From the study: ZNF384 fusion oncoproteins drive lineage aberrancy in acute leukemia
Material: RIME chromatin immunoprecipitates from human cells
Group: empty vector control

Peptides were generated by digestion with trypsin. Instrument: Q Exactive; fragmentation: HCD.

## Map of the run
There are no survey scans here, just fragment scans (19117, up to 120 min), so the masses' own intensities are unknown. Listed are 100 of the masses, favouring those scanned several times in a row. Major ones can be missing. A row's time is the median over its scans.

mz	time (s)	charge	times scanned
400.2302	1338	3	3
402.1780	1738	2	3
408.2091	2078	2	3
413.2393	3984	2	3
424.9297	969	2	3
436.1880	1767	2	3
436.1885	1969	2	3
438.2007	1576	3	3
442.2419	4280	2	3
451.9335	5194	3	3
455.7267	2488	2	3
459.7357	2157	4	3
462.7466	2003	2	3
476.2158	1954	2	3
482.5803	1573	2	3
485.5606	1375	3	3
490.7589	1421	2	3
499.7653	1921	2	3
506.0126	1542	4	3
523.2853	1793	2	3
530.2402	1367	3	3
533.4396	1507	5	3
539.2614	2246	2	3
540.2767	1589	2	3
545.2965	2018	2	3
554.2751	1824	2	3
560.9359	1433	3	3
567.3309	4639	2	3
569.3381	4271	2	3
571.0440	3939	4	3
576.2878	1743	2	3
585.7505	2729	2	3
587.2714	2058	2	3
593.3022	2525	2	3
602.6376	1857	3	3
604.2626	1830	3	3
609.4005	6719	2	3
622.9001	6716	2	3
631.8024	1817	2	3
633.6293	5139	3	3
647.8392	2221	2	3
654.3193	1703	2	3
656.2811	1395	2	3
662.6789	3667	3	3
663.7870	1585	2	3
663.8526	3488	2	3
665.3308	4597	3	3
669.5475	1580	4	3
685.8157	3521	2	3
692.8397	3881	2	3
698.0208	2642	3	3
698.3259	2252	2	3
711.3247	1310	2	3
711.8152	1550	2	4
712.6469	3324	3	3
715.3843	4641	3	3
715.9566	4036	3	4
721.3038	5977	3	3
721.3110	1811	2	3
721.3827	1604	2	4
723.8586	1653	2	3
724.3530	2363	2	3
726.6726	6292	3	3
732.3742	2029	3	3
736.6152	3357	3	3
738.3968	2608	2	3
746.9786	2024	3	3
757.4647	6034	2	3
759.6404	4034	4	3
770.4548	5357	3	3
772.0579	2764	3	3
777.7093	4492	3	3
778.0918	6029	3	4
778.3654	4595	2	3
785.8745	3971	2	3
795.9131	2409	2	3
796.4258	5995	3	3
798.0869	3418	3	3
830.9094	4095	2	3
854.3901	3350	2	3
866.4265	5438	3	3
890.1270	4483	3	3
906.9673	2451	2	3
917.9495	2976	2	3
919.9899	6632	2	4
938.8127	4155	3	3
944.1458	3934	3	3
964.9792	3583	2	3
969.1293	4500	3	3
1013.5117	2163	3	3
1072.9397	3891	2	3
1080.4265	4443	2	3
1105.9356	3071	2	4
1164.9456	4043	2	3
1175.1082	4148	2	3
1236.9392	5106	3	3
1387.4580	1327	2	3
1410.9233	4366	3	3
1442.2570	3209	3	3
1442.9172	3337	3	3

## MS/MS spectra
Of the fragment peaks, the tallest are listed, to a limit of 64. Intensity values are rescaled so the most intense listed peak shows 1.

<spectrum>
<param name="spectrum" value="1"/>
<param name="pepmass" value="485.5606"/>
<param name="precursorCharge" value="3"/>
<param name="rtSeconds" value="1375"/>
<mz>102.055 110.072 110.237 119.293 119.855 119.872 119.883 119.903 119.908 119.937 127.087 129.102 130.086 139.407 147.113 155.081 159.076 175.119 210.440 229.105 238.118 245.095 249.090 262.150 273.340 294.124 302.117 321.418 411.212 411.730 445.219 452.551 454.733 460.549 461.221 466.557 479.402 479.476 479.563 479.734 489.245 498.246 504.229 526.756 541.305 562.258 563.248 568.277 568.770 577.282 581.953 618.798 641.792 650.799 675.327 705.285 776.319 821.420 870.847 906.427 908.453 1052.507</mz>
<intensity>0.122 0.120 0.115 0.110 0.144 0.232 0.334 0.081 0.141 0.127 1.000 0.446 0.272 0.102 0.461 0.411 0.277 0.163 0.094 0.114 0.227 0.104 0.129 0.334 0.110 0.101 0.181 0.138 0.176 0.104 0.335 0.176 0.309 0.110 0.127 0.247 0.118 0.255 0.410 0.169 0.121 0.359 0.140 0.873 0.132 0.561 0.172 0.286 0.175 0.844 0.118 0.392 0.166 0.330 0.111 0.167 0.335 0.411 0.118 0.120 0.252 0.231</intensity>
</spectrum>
Hits:
1. GPM[+15.9949]TGSSGGDR[+28.0313]GGFK 0.80
Matched peaks: a2 = 127.087; y1-18 = 129.102; y1-17 = 130.086; y1 = 147.113; b2 = 155.081; int TG = 159.076; b3-64 = 238.118; int PM[+15.9949] = 245.095; int M[+15.9949]T = 249.090; b3 = 302.117; y8^2 = 411.212; y9^2 = 454.733; p-18^3 = 479.563; y10-18^2 = 489.245; y10^2 = 498.246; y11^2 = 526.756; y12-18^2 = 568.277; y12-17^2 = 568.770; y12^2 = 577.282; y13-64^2 = 618.798; y13-18^2 = 641.792; y13^2 = 650.799; y8 = 821.420; y9 = 908.453; y11 = 1052.507

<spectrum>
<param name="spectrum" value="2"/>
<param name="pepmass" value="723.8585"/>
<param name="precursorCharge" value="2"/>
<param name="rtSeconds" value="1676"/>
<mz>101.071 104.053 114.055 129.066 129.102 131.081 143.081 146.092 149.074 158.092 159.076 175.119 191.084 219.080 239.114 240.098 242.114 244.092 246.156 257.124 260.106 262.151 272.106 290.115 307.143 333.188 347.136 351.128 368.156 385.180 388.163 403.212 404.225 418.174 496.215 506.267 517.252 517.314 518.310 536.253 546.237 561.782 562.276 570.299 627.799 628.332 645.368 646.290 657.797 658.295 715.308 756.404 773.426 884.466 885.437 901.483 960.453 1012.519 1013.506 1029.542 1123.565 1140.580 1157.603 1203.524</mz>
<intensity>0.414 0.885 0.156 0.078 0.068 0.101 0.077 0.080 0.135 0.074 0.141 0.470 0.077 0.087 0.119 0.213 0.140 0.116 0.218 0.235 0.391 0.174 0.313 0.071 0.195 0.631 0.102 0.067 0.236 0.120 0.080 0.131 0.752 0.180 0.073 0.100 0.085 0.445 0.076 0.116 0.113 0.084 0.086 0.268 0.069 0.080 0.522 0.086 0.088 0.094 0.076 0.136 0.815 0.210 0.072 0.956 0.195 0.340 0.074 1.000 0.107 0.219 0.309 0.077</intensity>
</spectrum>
Hits:
1. ASMQQQQQLASAR 0.99
Matched peaks: imm. Q = 101.071; imm. M = 104.053; a2 = 131.081; y1-17 = 158.092; b2 = 159.076; y1 = 175.119; int SM-28 = 191.084; int SM = 219.080; y2 = 246.156; int QQ = 257.124; int MQ = 260.106; b3-18 = 272.106; b3 = 290.115; y3 = 333.188; int SMQ = 347.136; int QQQ = 385.180; int MQQ = 388.163; y4 = 404.225; b4 = 418.174; y9-18^2 = 506.267; y5 = 517.314; b5 = 546.237; y10-18^2 = 570.299; y6 = 645.368; y7-17 = 756.404; y7 = 773.426; y8-17 = 884.466; y8 = 901.483; y9-17 = 1012.519; y9 = 1029.542; y10-17 = 1140.580; y10 = 1157.603

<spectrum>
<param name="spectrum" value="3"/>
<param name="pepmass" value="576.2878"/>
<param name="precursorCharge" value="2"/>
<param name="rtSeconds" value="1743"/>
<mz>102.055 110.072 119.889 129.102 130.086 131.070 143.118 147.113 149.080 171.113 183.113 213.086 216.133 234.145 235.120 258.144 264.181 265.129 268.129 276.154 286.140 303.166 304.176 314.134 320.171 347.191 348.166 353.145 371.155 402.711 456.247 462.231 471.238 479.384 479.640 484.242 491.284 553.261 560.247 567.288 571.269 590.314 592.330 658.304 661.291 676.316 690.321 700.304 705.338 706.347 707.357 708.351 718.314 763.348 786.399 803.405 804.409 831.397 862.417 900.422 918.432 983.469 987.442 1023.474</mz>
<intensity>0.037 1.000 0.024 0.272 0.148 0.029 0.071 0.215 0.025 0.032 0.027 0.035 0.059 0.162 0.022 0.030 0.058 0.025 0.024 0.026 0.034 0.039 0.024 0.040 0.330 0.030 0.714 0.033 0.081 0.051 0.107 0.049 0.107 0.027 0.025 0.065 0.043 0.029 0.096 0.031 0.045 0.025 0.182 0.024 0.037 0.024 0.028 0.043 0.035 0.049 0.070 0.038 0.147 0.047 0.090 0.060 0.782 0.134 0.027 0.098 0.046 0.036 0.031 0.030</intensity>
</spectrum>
Hits:
1. [-17.0265]-QVHPDTGISSK 0.99
Matched peaks: imm. H = 110.072; y1-18 = 129.102; y1-17 = 130.086; int GI-28 = 143.118; y1 = 147.113; int GI = 171.113; a2 = 183.113; int PD = 213.086; y2-18 = 216.133; y2 = 234.145; int HP = 235.120; int GIS = 258.144; y3-18 = 303.166; int PDT = 314.134; a3 = 320.171; b3 = 348.166; int PDTG = 371.155; y8^2 = 402.711; y9-18^2 = 462.231; y9^2 = 471.238; int PDTGI = 484.242; y5 = 491.284; b5 = 560.247; p-18^2 = 567.288; int PDTGIS = 571.269; y6 = 592.330; b6 = 661.291; a7 = 690.321; b7-18 = 700.304; y7 = 707.357; b7 = 718.314; y8-18 = 786.399; a8 = 803.405; y8 = 804.409; b8 = 831.397; b9-18 = 900.422; b9 = 918.432

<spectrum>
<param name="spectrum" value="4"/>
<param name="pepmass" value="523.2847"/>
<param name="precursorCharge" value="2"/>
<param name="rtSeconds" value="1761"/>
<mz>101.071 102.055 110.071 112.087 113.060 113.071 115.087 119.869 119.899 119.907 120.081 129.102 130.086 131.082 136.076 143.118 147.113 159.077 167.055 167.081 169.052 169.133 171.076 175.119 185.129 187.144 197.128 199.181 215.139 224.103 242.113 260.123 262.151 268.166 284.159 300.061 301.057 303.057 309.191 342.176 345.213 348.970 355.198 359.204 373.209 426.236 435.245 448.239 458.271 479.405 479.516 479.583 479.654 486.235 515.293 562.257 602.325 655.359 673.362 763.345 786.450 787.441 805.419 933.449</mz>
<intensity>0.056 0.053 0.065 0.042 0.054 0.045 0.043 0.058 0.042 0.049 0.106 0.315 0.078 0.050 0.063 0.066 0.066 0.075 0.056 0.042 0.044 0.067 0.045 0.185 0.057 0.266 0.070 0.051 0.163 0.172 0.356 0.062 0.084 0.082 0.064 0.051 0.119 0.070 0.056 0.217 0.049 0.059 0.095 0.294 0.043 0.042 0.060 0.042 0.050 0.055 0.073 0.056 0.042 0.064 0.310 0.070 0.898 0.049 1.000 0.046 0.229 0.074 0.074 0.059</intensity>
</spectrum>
Hits:
1. ASTLASGVPSR 0.99
Matched peaks: imm. R-17 = 112.087; a2 = 131.082; b2 = 159.077; int VP-28 = 169.133; y1 = 175.119; int LA = 185.129; int TL-28 = 187.144; int VP = 197.128; int TL = 215.139; b3-18 = 242.113; b3 = 260.123; y2 = 262.151; int VPS = 284.159; y3-17 = 342.176; a4 = 345.213; b4-18 = 355.198; y3 = 359.204; b4 = 373.209; b5-18 = 426.236; y9-18^2 = 435.245; y4 = 458.271; y5 = 515.293; y6 = 602.325; y7-18 = 655.359; y7 = 673.362; y8 = 786.450

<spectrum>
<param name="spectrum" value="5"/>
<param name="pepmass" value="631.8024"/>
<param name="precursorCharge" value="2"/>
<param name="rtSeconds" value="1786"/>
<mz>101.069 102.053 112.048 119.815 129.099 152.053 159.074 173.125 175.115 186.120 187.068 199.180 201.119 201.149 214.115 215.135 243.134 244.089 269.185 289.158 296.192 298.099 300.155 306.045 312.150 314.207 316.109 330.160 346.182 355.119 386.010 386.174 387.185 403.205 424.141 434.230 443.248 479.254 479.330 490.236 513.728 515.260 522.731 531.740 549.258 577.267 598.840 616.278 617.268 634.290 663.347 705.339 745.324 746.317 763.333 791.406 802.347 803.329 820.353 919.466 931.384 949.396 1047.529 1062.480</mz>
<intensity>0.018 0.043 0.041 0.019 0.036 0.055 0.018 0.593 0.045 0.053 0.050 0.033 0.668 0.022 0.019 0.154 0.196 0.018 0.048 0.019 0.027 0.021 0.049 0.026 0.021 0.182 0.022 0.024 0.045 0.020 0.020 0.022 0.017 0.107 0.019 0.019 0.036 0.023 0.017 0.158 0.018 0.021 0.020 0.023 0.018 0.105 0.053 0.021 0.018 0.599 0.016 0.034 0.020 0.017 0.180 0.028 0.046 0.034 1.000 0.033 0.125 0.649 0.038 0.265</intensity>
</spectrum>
Hits:
1. SLLEGEGSSGGGGR 0.99
Matched peaks: int LE = 243.134; int LEG = 300.155; b3 = 314.207; y4 = 346.182; y5-17 = 386.174; y5 = 403.205; b4 = 443.248; y6 = 490.236; y12^2 = 531.740; y7 = 577.267; y8-18 = 616.278; y8-17 = 617.268; y8 = 634.290; y9-18 = 745.324; y9 = 763.333; y10-18 = 802.347; y10-17 = 803.329; y10 = 820.353; y11-18 = 931.384; y11 = 949.396; y12 = 1062.480

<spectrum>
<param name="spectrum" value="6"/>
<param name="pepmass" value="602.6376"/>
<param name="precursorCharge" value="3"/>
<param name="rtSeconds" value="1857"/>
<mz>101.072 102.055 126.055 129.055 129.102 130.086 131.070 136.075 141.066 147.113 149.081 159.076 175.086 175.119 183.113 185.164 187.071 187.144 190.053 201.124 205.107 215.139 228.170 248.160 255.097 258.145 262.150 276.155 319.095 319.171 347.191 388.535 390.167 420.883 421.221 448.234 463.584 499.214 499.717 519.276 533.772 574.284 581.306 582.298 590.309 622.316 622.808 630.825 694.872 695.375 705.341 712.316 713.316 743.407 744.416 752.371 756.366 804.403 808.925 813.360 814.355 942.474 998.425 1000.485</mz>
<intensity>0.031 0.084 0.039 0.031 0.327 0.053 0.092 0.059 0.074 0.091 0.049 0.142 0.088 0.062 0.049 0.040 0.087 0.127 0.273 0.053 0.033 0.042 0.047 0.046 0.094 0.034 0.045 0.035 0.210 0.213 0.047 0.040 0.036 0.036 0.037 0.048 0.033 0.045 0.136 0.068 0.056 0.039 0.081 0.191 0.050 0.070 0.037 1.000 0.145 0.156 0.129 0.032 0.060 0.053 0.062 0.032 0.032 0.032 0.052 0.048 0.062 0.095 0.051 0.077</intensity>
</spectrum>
Hits:
1. [+42.0106]-M[+15.9949]EVKPPPGRPQPDSGR 0.99
Matched peaks: imm. Q = 101.072; imm. E = 102.055; y1 = 175.119; b1 = 190.053; int VK = 228.170; b2-64 = 255.097; b2 = 319.095; y3 = 319.171; a3 = 390.167; y13^3 = 463.584; y10^2 = 533.772; p-64^3 = 581.306; y11^2 = 582.298; y12-17^2 = 622.316; y12^2 = 630.825; y13^2 = 694.872; y13^2+i = 695.375; y7 = 756.366; y15^2 = 808.925

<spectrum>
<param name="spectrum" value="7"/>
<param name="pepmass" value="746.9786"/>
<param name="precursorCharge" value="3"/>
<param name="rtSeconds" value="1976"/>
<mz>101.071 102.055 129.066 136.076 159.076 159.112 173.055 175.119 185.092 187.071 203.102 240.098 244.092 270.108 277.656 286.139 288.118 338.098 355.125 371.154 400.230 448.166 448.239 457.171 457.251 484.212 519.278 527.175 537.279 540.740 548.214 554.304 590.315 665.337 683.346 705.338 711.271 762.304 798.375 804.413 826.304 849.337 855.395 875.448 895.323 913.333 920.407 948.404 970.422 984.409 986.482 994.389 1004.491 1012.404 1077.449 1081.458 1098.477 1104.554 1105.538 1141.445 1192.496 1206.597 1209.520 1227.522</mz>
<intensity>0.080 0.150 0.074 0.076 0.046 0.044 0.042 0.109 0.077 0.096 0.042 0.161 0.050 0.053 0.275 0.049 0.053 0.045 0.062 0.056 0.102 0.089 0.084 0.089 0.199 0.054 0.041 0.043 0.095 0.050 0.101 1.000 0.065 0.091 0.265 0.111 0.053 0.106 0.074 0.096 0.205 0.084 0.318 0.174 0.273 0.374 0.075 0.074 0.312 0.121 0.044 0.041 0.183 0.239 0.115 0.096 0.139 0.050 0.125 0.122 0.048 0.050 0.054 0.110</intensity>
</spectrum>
Hits:
1. M[+15.9949]REDYDSVEQDGDEPGPQR 0.99
Matched peaks: imm. Q = 101.071; imm. E = 102.055; imm. Y = 136.076; int DG = 173.055; y1 = 175.119; int QD = 244.092; y5^2 = 277.656; y3 = 400.230; b7-18^2 = 448.166; b7^2 = 457.171; y4 = 457.251; b4-64 = 484.212; y5-17 = 537.279; y10-18^2 = 540.740; b4 = 548.214; y5 = 554.304; y6-18 = 665.337; y6 = 683.346; b5 = 711.271; b6-64 = 762.304; y7 = 798.375; b6 = 826.304; b7-64 = 849.337; y8 = 855.395; b7-18 = 895.323; b7 = 913.333; b8-64 = 948.404; y9 = 970.422; a8 = 984.409; b8-18 = 994.389; b8 = 1012.404; b9-64 = 1077.449; y10-17 = 1081.458; y10 = 1098.477; b9 = 1141.445; y11-18 = 1209.520; y11 = 1227.522
Another precursor seems to contribute: GETTTEAVDAATAEK [z=2] - b2 = 187.071; b3 = 288.118; y4 = 448.239; y5 = 519.278; y6 = 590.315; y7 = 705.338; y8 = 804.413; y9 = 875.448; y10 = 1004.491; y11 = 1105.538

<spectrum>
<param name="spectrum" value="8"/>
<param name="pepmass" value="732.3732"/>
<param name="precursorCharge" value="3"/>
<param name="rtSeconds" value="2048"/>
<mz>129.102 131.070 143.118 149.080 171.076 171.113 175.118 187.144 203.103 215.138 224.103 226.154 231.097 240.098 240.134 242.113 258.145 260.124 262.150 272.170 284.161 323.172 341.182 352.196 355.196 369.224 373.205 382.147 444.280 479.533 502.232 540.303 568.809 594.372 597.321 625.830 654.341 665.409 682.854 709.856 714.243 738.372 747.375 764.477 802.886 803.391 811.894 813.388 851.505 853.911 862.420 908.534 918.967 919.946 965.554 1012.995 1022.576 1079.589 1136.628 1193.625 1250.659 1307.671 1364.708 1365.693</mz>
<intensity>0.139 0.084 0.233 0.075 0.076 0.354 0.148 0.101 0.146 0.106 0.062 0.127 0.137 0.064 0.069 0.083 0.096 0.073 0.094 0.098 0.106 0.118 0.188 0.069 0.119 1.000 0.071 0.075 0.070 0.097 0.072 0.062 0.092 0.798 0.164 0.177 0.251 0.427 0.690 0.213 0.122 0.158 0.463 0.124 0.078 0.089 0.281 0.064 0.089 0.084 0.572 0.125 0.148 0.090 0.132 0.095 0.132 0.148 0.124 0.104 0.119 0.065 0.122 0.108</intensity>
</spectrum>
Hits:
1. VASTLTEEGGGGGGGGGSVAPKPPR 0.99
Matched peaks: a2 = 143.118; b2 = 171.113; y1 = 175.118; int TL-28 = 187.144; int TE-28 = 203.103; int TL = 215.138; int PK = 226.154; int TE = 231.097; b3-18 = 240.134; int AST-18 = 242.113; b3 = 258.145; int AST = 260.124; y2 = 272.170; b4-18 = 341.182; y3-17 = 352.196; int SVAP = 355.196; y3 = 369.224; int ASTL = 373.205; y12^2 = 540.303; y13^2 = 568.809; y5 = 594.372; y14^2 = 597.321; y15^2 = 625.830; y16^2 = 654.341; y6 = 665.409; y17^2 = 682.854; y18-18^2 = 738.372; y18^2 = 747.375; y7 = 764.477; y19-18^2 = 802.886; y19-17^2 = 803.391; y19^2 = 811.894; b8-18 = 813.388; y8 = 851.505; y20-17^2 = 853.911; y20^2 = 862.420; y9 = 908.534; y21^2 = 918.967; y10 = 965.554; y23^2 = 1012.995; y11 = 1022.576; y12 = 1079.589; y13 = 1136.628; y14 = 1193.625; y15 = 1250.659; y16 = 1307.671; y17 = 1364.708

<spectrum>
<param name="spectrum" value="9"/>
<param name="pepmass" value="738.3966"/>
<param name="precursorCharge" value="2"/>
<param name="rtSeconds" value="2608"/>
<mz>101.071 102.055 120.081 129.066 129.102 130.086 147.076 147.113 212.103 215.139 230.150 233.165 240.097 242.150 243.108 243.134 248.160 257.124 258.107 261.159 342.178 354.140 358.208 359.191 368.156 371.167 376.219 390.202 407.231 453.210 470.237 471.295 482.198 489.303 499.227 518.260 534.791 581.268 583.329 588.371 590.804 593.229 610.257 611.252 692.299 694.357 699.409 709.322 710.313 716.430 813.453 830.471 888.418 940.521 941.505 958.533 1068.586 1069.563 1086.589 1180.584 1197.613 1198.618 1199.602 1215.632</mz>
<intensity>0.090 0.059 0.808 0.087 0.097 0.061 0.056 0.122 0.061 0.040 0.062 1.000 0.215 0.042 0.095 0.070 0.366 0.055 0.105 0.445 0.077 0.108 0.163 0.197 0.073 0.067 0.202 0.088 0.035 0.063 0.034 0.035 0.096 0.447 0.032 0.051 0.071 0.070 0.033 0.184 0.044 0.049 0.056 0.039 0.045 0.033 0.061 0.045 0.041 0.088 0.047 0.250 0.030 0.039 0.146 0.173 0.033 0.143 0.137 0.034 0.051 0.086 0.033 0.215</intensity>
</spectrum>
Hits:
1. FLEQQNQVLQTK 0.99
Matched peaks: imm. Q = 101.071; imm. E = 102.055; imm. F = 120.081; y1-18 = 129.102; y1-17 = 130.086; y1 = 147.113; int LE-28 = 215.139; y2-18 = 230.150; a2 = 233.165; int EQ-18 = 240.097; int LQ = 242.150; int QN = 243.108; int LE = 243.134; y2 = 248.160; int QQ = 257.124; int EQ = 258.107; b2 = 261.159; int NQV = 342.178; y3-18 = 358.208; y3-17 = 359.191; int QQN = 371.167; y3 = 376.219; b3 = 390.202; y7-17^2 = 407.231; int QNQV = 470.237; y4-18 = 471.295; y4 = 489.303; int QQNQ = 499.227; b4 = 518.260; y9-18^2 = 534.791; y5 = 588.371; y6-17 = 699.409; y6 = 716.430; y7-17 = 813.453; y7 = 830.471; b7 = 888.418; y8-18 = 940.521; y8-17 = 941.505; y8 = 958.533; y9-18 = 1068.586; y9-17 = 1069.563; y9 = 1086.589; y10-18 = 1197.613; y10 = 1215.632

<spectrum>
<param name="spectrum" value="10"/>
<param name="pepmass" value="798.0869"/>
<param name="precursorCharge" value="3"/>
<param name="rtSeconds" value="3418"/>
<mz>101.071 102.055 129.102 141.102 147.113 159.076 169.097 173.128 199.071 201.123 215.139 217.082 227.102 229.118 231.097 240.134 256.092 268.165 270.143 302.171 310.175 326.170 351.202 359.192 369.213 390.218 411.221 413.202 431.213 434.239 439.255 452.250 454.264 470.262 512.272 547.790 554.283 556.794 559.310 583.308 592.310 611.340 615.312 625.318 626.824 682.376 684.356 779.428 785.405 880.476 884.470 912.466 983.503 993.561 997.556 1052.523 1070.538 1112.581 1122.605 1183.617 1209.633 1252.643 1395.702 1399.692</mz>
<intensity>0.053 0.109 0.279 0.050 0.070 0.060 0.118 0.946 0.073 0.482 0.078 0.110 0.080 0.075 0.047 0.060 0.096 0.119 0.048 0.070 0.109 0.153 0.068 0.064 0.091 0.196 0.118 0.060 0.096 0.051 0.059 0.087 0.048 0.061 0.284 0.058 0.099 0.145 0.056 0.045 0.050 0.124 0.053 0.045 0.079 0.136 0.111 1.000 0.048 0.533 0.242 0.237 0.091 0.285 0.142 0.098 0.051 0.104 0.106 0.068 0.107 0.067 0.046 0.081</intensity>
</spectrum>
Hits:
1. TVTEKPEVIDASELTPAVTTYK 0.99
Matched peaks: imm. E = 102.055; y1-18 = 129.102; int PA-28 = 141.102; y1 = 147.113; int AS = 159.076; int PA = 169.097; a2 = 173.128; int SE-18 = 199.071; b2 = 201.123; int LT = 215.139; int SE = 217.082; int PE = 227.102; int EV = 229.118; int TE = 231.097; int PAV = 268.165; int TPA = 270.143; b3 = 302.171; y2 = 310.175; int PEV = 326.170; int TEK = 359.192; int TPAV = 369.213; y7^2 = 390.218; y3 = 411.221; b4-18 = 413.202; b4 = 431.213; int PEVI = 439.255; int KPEV = 454.264; int PAVTT = 470.262; y4 = 512.272; b10-18^2 = 547.790; int PEVID = 554.283; b10^2 = 556.794; b5 = 559.310; b11-18^2 = 583.308; b11^2 = 592.310; y5 = 611.340; int PEVIDA = 625.318; b12-18^2 = 626.824; y6 = 682.376; y7 = 779.428; b7 = 785.405; y8 = 880.476; b8 = 884.470; y9 = 993.561; b9 = 997.556; b10 = 1112.581; y10 = 1122.605; b11 = 1183.617; y11 = 1209.633; b12-18 = 1252.643; y13 = 1395.702; b13 = 1399.692

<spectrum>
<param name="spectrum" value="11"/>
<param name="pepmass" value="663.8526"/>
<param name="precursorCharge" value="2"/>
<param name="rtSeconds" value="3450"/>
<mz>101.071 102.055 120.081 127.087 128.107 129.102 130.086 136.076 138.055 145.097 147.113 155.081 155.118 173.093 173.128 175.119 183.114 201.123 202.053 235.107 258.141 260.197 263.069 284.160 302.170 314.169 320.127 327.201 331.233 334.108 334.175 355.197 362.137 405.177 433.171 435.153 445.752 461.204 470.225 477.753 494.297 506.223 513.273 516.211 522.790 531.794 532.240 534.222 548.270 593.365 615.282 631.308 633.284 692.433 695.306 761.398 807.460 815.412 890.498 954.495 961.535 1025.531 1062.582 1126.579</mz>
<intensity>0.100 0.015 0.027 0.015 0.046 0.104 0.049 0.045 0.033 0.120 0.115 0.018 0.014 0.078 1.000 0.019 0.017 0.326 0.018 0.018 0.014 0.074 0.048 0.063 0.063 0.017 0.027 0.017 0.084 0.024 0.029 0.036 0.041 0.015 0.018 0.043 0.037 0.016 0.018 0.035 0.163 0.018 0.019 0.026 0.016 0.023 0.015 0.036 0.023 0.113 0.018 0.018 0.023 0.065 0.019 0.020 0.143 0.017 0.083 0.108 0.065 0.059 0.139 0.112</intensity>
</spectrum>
Hits:
1. TVTAM[+15.9949]DVVYALK 0.99
Matched peaks: y1-18 = 129.102; y1-17 = 130.086; imm. Y = 136.076; int TA-28 = 145.097; y1 = 147.113; int TA-18 = 155.081; int TA = 173.093; a2 = 173.128; b2-18 = 183.114; b2 = 201.123; int YA = 235.107; y2 = 260.197; int M[+15.9949]D = 263.069; b3-18 = 284.160; b3 = 302.170; int DVV = 314.169; int TAM[+15.9949] = 320.127; y3 = 331.233; int AM[+15.9949]D = 334.108; int VYA = 334.175; b4-18 = 355.197; int M[+15.9949]DV = 362.137; int AM[+15.9949]DV = 433.171; int TAM[+15.9949]D = 435.153; y8-64^2 = 445.752; int M[+15.9949]DVV = 461.204; y8^2 = 477.753; y4 = 494.297; y9^2 = 513.273; y5 = 593.365; y6 = 692.433; y7 = 807.460; y8-64 = 890.498; y8 = 954.495; y9-64 = 961.535; y9 = 1025.531; y10-64 = 1062.582; y10 = 1126.579

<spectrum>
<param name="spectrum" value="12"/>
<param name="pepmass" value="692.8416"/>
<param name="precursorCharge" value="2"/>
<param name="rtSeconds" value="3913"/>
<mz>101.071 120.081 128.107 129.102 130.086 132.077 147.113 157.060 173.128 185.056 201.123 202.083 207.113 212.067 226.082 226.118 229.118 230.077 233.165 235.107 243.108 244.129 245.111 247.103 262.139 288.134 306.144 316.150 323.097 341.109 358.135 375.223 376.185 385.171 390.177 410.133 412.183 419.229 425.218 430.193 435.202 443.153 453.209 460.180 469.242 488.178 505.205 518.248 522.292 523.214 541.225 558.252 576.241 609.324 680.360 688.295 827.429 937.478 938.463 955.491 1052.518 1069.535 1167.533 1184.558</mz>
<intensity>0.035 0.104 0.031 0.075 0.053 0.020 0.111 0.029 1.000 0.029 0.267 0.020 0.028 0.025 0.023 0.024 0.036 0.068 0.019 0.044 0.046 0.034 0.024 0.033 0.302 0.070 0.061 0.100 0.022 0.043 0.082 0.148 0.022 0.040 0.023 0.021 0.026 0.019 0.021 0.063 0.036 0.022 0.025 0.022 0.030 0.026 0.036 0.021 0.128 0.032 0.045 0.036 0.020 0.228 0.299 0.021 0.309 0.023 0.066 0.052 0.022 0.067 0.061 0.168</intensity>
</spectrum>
Hits:
1. SLN[+0.9840]NQFASFIDK 0.99
Matched peaks: imm. Q = 101.071; imm. F = 120.081; y1-18 = 129.102; y1-17 = 130.086; y1 = 147.113; a2 = 173.128; b2 = 201.123; int N[+0.9840]N-28 = 202.083; int SF-28 = 207.113; int LN[+0.9840] = 229.118; int N[+0.9840]N = 230.077; int SF = 235.107; int NQ = 243.108; y2-18 = 244.129; y2-17 = 245.111; y2 = 262.139; int FAS-18 = 288.134; int FAS = 306.144; b3 = 316.150; int N[+0.9840]NQ = 358.135; y3 = 375.223; int FID = 376.185; int NQF = 390.177; b4-18 = 412.183; int ASFI = 419.229; b4 = 430.193; int FASF = 453.209; y8-18^2 = 469.242; int N[+0.9840]NQF = 505.205; y4 = 522.292; b5-17 = 541.225; b5 = 558.252; y5 = 609.324; y6 = 680.360; b6-17 = 688.295; y7 = 827.429; y8-18 = 937.478; y8-17 = 938.463; y8 = 955.491; y9 = 1069.535; y10-17 = 1167.533; y10 = 1184.558

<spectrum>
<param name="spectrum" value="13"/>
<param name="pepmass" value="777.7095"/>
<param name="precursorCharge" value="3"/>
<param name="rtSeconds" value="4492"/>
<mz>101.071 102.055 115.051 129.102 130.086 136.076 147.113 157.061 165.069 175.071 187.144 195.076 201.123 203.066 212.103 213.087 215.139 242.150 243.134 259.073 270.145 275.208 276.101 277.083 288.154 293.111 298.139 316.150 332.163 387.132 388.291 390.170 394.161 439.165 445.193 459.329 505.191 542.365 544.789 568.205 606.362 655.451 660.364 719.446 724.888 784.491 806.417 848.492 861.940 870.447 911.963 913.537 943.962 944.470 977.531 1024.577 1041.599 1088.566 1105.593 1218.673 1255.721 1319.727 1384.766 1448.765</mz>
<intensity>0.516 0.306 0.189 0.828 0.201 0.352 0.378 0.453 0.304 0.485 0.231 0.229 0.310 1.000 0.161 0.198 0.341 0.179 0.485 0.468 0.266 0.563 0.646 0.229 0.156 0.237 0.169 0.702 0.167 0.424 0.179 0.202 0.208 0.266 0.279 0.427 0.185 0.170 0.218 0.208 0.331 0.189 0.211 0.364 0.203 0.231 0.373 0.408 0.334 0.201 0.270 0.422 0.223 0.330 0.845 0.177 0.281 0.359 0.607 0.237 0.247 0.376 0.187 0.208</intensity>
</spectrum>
Hits:
1. SDLEM[+15.9949]QYETLQEELM[+15.9949]ALKK 0.99
Matched peaks: imm. Q = 101.071; imm. E = 102.055; y1-18 = 129.102; y1-17 = 130.086; imm. Y = 136.076; y1 = 147.113; a2 = 175.071; int TL-28 = 187.144; b2 = 203.066; int TL = 215.139; int LQ = 242.150; int LE = 243.134; int EM[+15.9949]-18 = 259.073; y2 = 275.208; int M[+15.9949]Q = 276.101; int EM[+15.9949] = 277.083; a3 = 288.154; int YE = 293.111; b3-18 = 298.139; b3 = 316.150; int LM[+15.9949]A = 332.163; y3 = 388.291; int LEM[+15.9949] = 390.170; int YET = 394.161; int M[+15.9949]QY = 439.165; b4 = 445.193; y4 = 459.329; y5-64 = 542.365; y9-17^2 = 544.789; int EM[+15.9949]QY = 568.205; y5 = 606.362; y6-64 = 655.451; y11^2 = 660.364; y6 = 719.446; y12^2 = 724.888; y7-64 = 784.491; y13^2 = 806.417; y7 = 848.492; y14-17^2 = 861.940; y14^2 = 870.447; y15-64^2 = 911.963; y8-64 = 913.537; y15^2 = 943.962; y15^2+i = 944.470; y8 = 977.531; y9-64 = 1041.599; y9-17 = 1088.566; y9 = 1105.593; y10 = 1218.673; y11-64 = 1255.721; y11 = 1319.727; y12-64 = 1384.766; y12 = 1448.765

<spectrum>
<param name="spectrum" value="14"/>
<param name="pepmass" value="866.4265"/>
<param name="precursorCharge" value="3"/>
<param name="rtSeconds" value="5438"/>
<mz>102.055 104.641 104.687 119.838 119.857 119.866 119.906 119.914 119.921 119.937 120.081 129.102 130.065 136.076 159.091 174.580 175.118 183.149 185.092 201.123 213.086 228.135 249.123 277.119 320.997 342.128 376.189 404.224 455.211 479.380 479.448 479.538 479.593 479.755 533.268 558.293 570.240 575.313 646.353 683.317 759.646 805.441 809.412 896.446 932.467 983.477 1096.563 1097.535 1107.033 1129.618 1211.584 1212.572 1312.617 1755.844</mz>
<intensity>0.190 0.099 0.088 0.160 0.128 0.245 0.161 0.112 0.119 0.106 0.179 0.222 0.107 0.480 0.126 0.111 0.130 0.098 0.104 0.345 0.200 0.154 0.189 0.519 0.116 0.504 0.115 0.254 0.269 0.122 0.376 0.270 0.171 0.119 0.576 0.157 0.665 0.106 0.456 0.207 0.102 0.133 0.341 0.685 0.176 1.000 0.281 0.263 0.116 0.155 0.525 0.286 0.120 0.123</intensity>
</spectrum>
Hits:
1. FEVNISELPDEIDISSYIEQTR 0.99
Matched peaks: imm. E = 102.055; imm. F = 120.081; imm. Y = 136.076; y1 = 175.118; int PD-28 = 185.092; int IS = 201.123; int PD = 213.086; int NI = 228.135; a2 = 249.123; b2 = 277.119; int PDE = 342.128; b3 = 376.189; y3 = 404.224; int ELPD = 455.211; y4 = 533.268; int PDEID = 570.240; y5 = 646.353; y6 = 809.412; y7 = 896.446; b8 = 932.467; y8 = 983.477; y9 = 1096.563; y10 = 1211.584

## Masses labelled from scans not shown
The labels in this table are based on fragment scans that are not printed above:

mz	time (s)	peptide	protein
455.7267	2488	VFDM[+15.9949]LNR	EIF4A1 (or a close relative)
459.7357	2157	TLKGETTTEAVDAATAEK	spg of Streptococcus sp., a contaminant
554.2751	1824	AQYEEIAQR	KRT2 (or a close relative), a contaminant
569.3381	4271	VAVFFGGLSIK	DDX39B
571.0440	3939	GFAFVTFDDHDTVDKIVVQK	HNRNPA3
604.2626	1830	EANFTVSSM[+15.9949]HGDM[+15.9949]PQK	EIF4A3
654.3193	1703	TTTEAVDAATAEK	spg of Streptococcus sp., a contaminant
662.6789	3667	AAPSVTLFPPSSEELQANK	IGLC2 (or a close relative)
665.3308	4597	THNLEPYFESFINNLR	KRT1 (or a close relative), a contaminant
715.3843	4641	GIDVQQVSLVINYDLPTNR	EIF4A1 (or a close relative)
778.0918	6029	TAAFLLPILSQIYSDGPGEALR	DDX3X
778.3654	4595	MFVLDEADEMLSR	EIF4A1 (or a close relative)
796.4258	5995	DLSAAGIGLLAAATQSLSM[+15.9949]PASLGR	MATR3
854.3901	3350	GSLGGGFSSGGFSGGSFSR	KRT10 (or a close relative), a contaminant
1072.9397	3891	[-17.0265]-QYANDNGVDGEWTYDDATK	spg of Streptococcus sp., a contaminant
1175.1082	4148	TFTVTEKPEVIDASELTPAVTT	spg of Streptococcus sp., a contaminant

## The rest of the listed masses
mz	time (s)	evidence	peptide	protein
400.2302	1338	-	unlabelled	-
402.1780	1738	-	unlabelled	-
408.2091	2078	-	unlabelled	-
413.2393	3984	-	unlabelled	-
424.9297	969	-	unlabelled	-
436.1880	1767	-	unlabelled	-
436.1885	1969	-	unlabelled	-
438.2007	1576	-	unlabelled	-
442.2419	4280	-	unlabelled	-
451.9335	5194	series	probably an ethoxylated polymer, in a series with steps of C2H4O	-
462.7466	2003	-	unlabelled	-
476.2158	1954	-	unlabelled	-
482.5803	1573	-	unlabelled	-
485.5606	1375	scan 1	GPM[+15.9949]TGSSGGDR[+28.0313]GGFK (uncertain)	TAF15, if the peptide is right
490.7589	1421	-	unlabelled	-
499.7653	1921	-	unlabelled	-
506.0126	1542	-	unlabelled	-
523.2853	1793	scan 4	ASTLASGVPSR	-
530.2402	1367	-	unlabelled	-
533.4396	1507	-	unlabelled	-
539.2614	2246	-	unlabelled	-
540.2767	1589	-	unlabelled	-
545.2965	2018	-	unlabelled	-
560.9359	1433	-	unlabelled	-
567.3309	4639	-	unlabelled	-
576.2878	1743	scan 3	[-17.0265]-QVHPDTGISSK	H2BC5 (or a close relative)
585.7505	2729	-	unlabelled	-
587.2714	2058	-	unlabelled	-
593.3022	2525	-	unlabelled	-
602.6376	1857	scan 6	[+42.0106]-M[+15.9949]EVKPPPGRPQPDSGR	HNRNPA3
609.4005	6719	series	probably an ethoxylated polymer, in a series with steps of C2H4O	-
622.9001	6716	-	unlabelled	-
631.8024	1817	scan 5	SLLEGEGSSGGGGR	KRT10 (or a close relative), a contaminant
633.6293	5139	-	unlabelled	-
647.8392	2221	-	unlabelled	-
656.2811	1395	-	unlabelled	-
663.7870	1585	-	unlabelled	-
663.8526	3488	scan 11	TVTAM[+15.9949]DVVYALK	H4C1
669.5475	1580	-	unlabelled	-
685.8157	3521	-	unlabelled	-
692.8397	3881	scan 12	SLN[+0.9840]NQFASFIDK	KRT1 (or a close relative), a contaminant
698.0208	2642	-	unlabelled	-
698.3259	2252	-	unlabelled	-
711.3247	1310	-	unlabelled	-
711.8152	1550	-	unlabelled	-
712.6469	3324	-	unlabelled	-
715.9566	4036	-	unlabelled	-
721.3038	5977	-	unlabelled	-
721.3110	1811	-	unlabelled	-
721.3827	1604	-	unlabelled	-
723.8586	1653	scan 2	ASMQQQQQLASAR	CHTOP
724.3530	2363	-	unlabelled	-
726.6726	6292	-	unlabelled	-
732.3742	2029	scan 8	VASTLTEEGGGGGGGGGSVAPKPPR	ZNF384
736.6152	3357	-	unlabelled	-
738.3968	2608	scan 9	FLEQQNQVLQTK	KRT2 (or a close relative), a contaminant
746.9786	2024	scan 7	M[+15.9949]REDYDSVEQDGDEPGPQR	RBM8A
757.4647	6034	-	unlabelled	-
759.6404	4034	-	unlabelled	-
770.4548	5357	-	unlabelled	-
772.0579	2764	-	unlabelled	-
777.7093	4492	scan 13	SDLEM[+15.9949]QYETLQEELM[+15.9949]ALKK	KRT9 (or a close relative), a contaminant
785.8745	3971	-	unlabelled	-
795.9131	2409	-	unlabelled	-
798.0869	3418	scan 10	TVTEKPEVIDASELTPAVTTYK	spg of Streptococcus sp., a contaminant
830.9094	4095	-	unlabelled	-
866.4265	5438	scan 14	FEVNISELPDEIDISSYIEQTR	DDX39B
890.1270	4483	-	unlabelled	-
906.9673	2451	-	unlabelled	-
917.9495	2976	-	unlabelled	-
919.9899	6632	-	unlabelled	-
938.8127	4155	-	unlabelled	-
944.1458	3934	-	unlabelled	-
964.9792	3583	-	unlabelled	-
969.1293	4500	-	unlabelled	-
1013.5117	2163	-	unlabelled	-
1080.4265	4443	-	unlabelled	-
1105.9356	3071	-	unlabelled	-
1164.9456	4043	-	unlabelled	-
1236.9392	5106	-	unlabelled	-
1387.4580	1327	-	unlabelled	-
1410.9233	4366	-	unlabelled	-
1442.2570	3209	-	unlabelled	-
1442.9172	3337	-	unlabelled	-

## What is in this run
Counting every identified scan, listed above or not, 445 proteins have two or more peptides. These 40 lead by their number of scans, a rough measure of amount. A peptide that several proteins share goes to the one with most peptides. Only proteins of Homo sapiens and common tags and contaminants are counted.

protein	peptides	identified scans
Immunoglobulin G-binding protein G (spg, P06654, Streptococcus sp.), a common contaminant	70	496
Keratin, type II cytoskeletal 2 epidermal (KRT2, P35908), a common contaminant	45	148
Keratin, type II cytoskeletal 1 (KRT1, P04264), a common contaminant	38	139
Keratin, type I cytoskeletal 10 (KRT10, P13645), a common contaminant	35	129
Spliceosome RNA helicase DDX39B (DDX39B, Q13838)	25	126
Keratin, type I cytoskeletal 9 (KRT9, P35527), a common contaminant	32	112
Eukaryotic initiation factor 4A-I (EIF4A1, P60842)	21	105
Eukaryotic initiation factor 4A-III (EIF4A3, P38919)	25	96
Eukaryotic translation initiation factor 3 subunit A (EIF3A, Q14152)	45	89
ATP-dependent RNA helicase DDX3X (DDX3X, O00571)	26	83
THO complex subunit 4 (ALYREF, Q86V81)	16	79
Eukaryotic translation initiation factor 4B (EIF4B, P23588)	23	61
Polymerase delta-interacting protein 3 (POLDIP3, Q9BY77)	21	54
Chromatin target of PRMT1 protein (CHTOP, Q9Y3Y2)	8	41
Heterogeneous nuclear ribonucleoprotein M (HNRNPM, P52272)	19	40
Zinc finger CCCH domain-containing protein 11A (ZC3H11A, O75152)	23	38
Heterogeneous nuclear ribonucleoproteins A2/B1 (HNRNPA2B1, P22626)	21	38
Probable ATP-dependent RNA helicase DDX17 (DDX17, Q92841)	21	36
Heterogeneous nuclear ribonucleoprotein K (HNRNPK, P61978)	17	36
Apoptosis inhibitor 5 (API5, Q9BZZ5)	21	34
Heterogeneous nuclear ribonucleoprotein A1 (HNRNPA1, P09651)	15	34
Histone H4 (H4C1, P62805)	10	34
Alpha-S1-casein (CSN1S1, P02662, Bos taurus), a common contaminant	10	32
Eukaryotic translation initiation factor 3 subunit B (EIF3B, P55884)	21	31
Poly [ADP-ribose] polymerase 1 (PARP1, P09874)	22	28
Heterogeneous nuclear ribonucleoproteins C1/C2 (HNRNPC, P07910)	10	27
Nucleolin (NCL, P19338)	19	26
Eukaryotic translation initiation factor 3 subunit C (EIF3C, Q99613)	16	26
UAP56-interacting factor (FYTTD1, Q96QD9)	16	25
Keratin, type II cytoskeletal 5 (KRT5, P13647), a common contaminant	15	25
Matrin-3 (MATR3, P43243)	14	25
ATP-dependent RNA helicase A (DHX9, Q08211)	18	24
Tubulin beta-4B chain (TUBB4B, P68371)	13	24
Heterogeneous nuclear ribonucleoprotein A3 (HNRNPA3, P51991)	13	24
Albumin (ALB, P02769, Bos taurus), a common contaminant	13	24
Keratin, type I cytoskeletal 14 (KRT14, P02533), a common contaminant	15	23
Tubulin alpha-1B chain (TUBA1B, P68363) (or a close relative)	12	23
RNA-binding motif protein, X chromosome (RBMX, P38159)	11	23
Beta-casein (CSN2, P02666, Bos taurus), a common contaminant	5	23
Zinc finger CCCH domain-containing protein 14 (ZC3H14, Q6PJT7)	20	22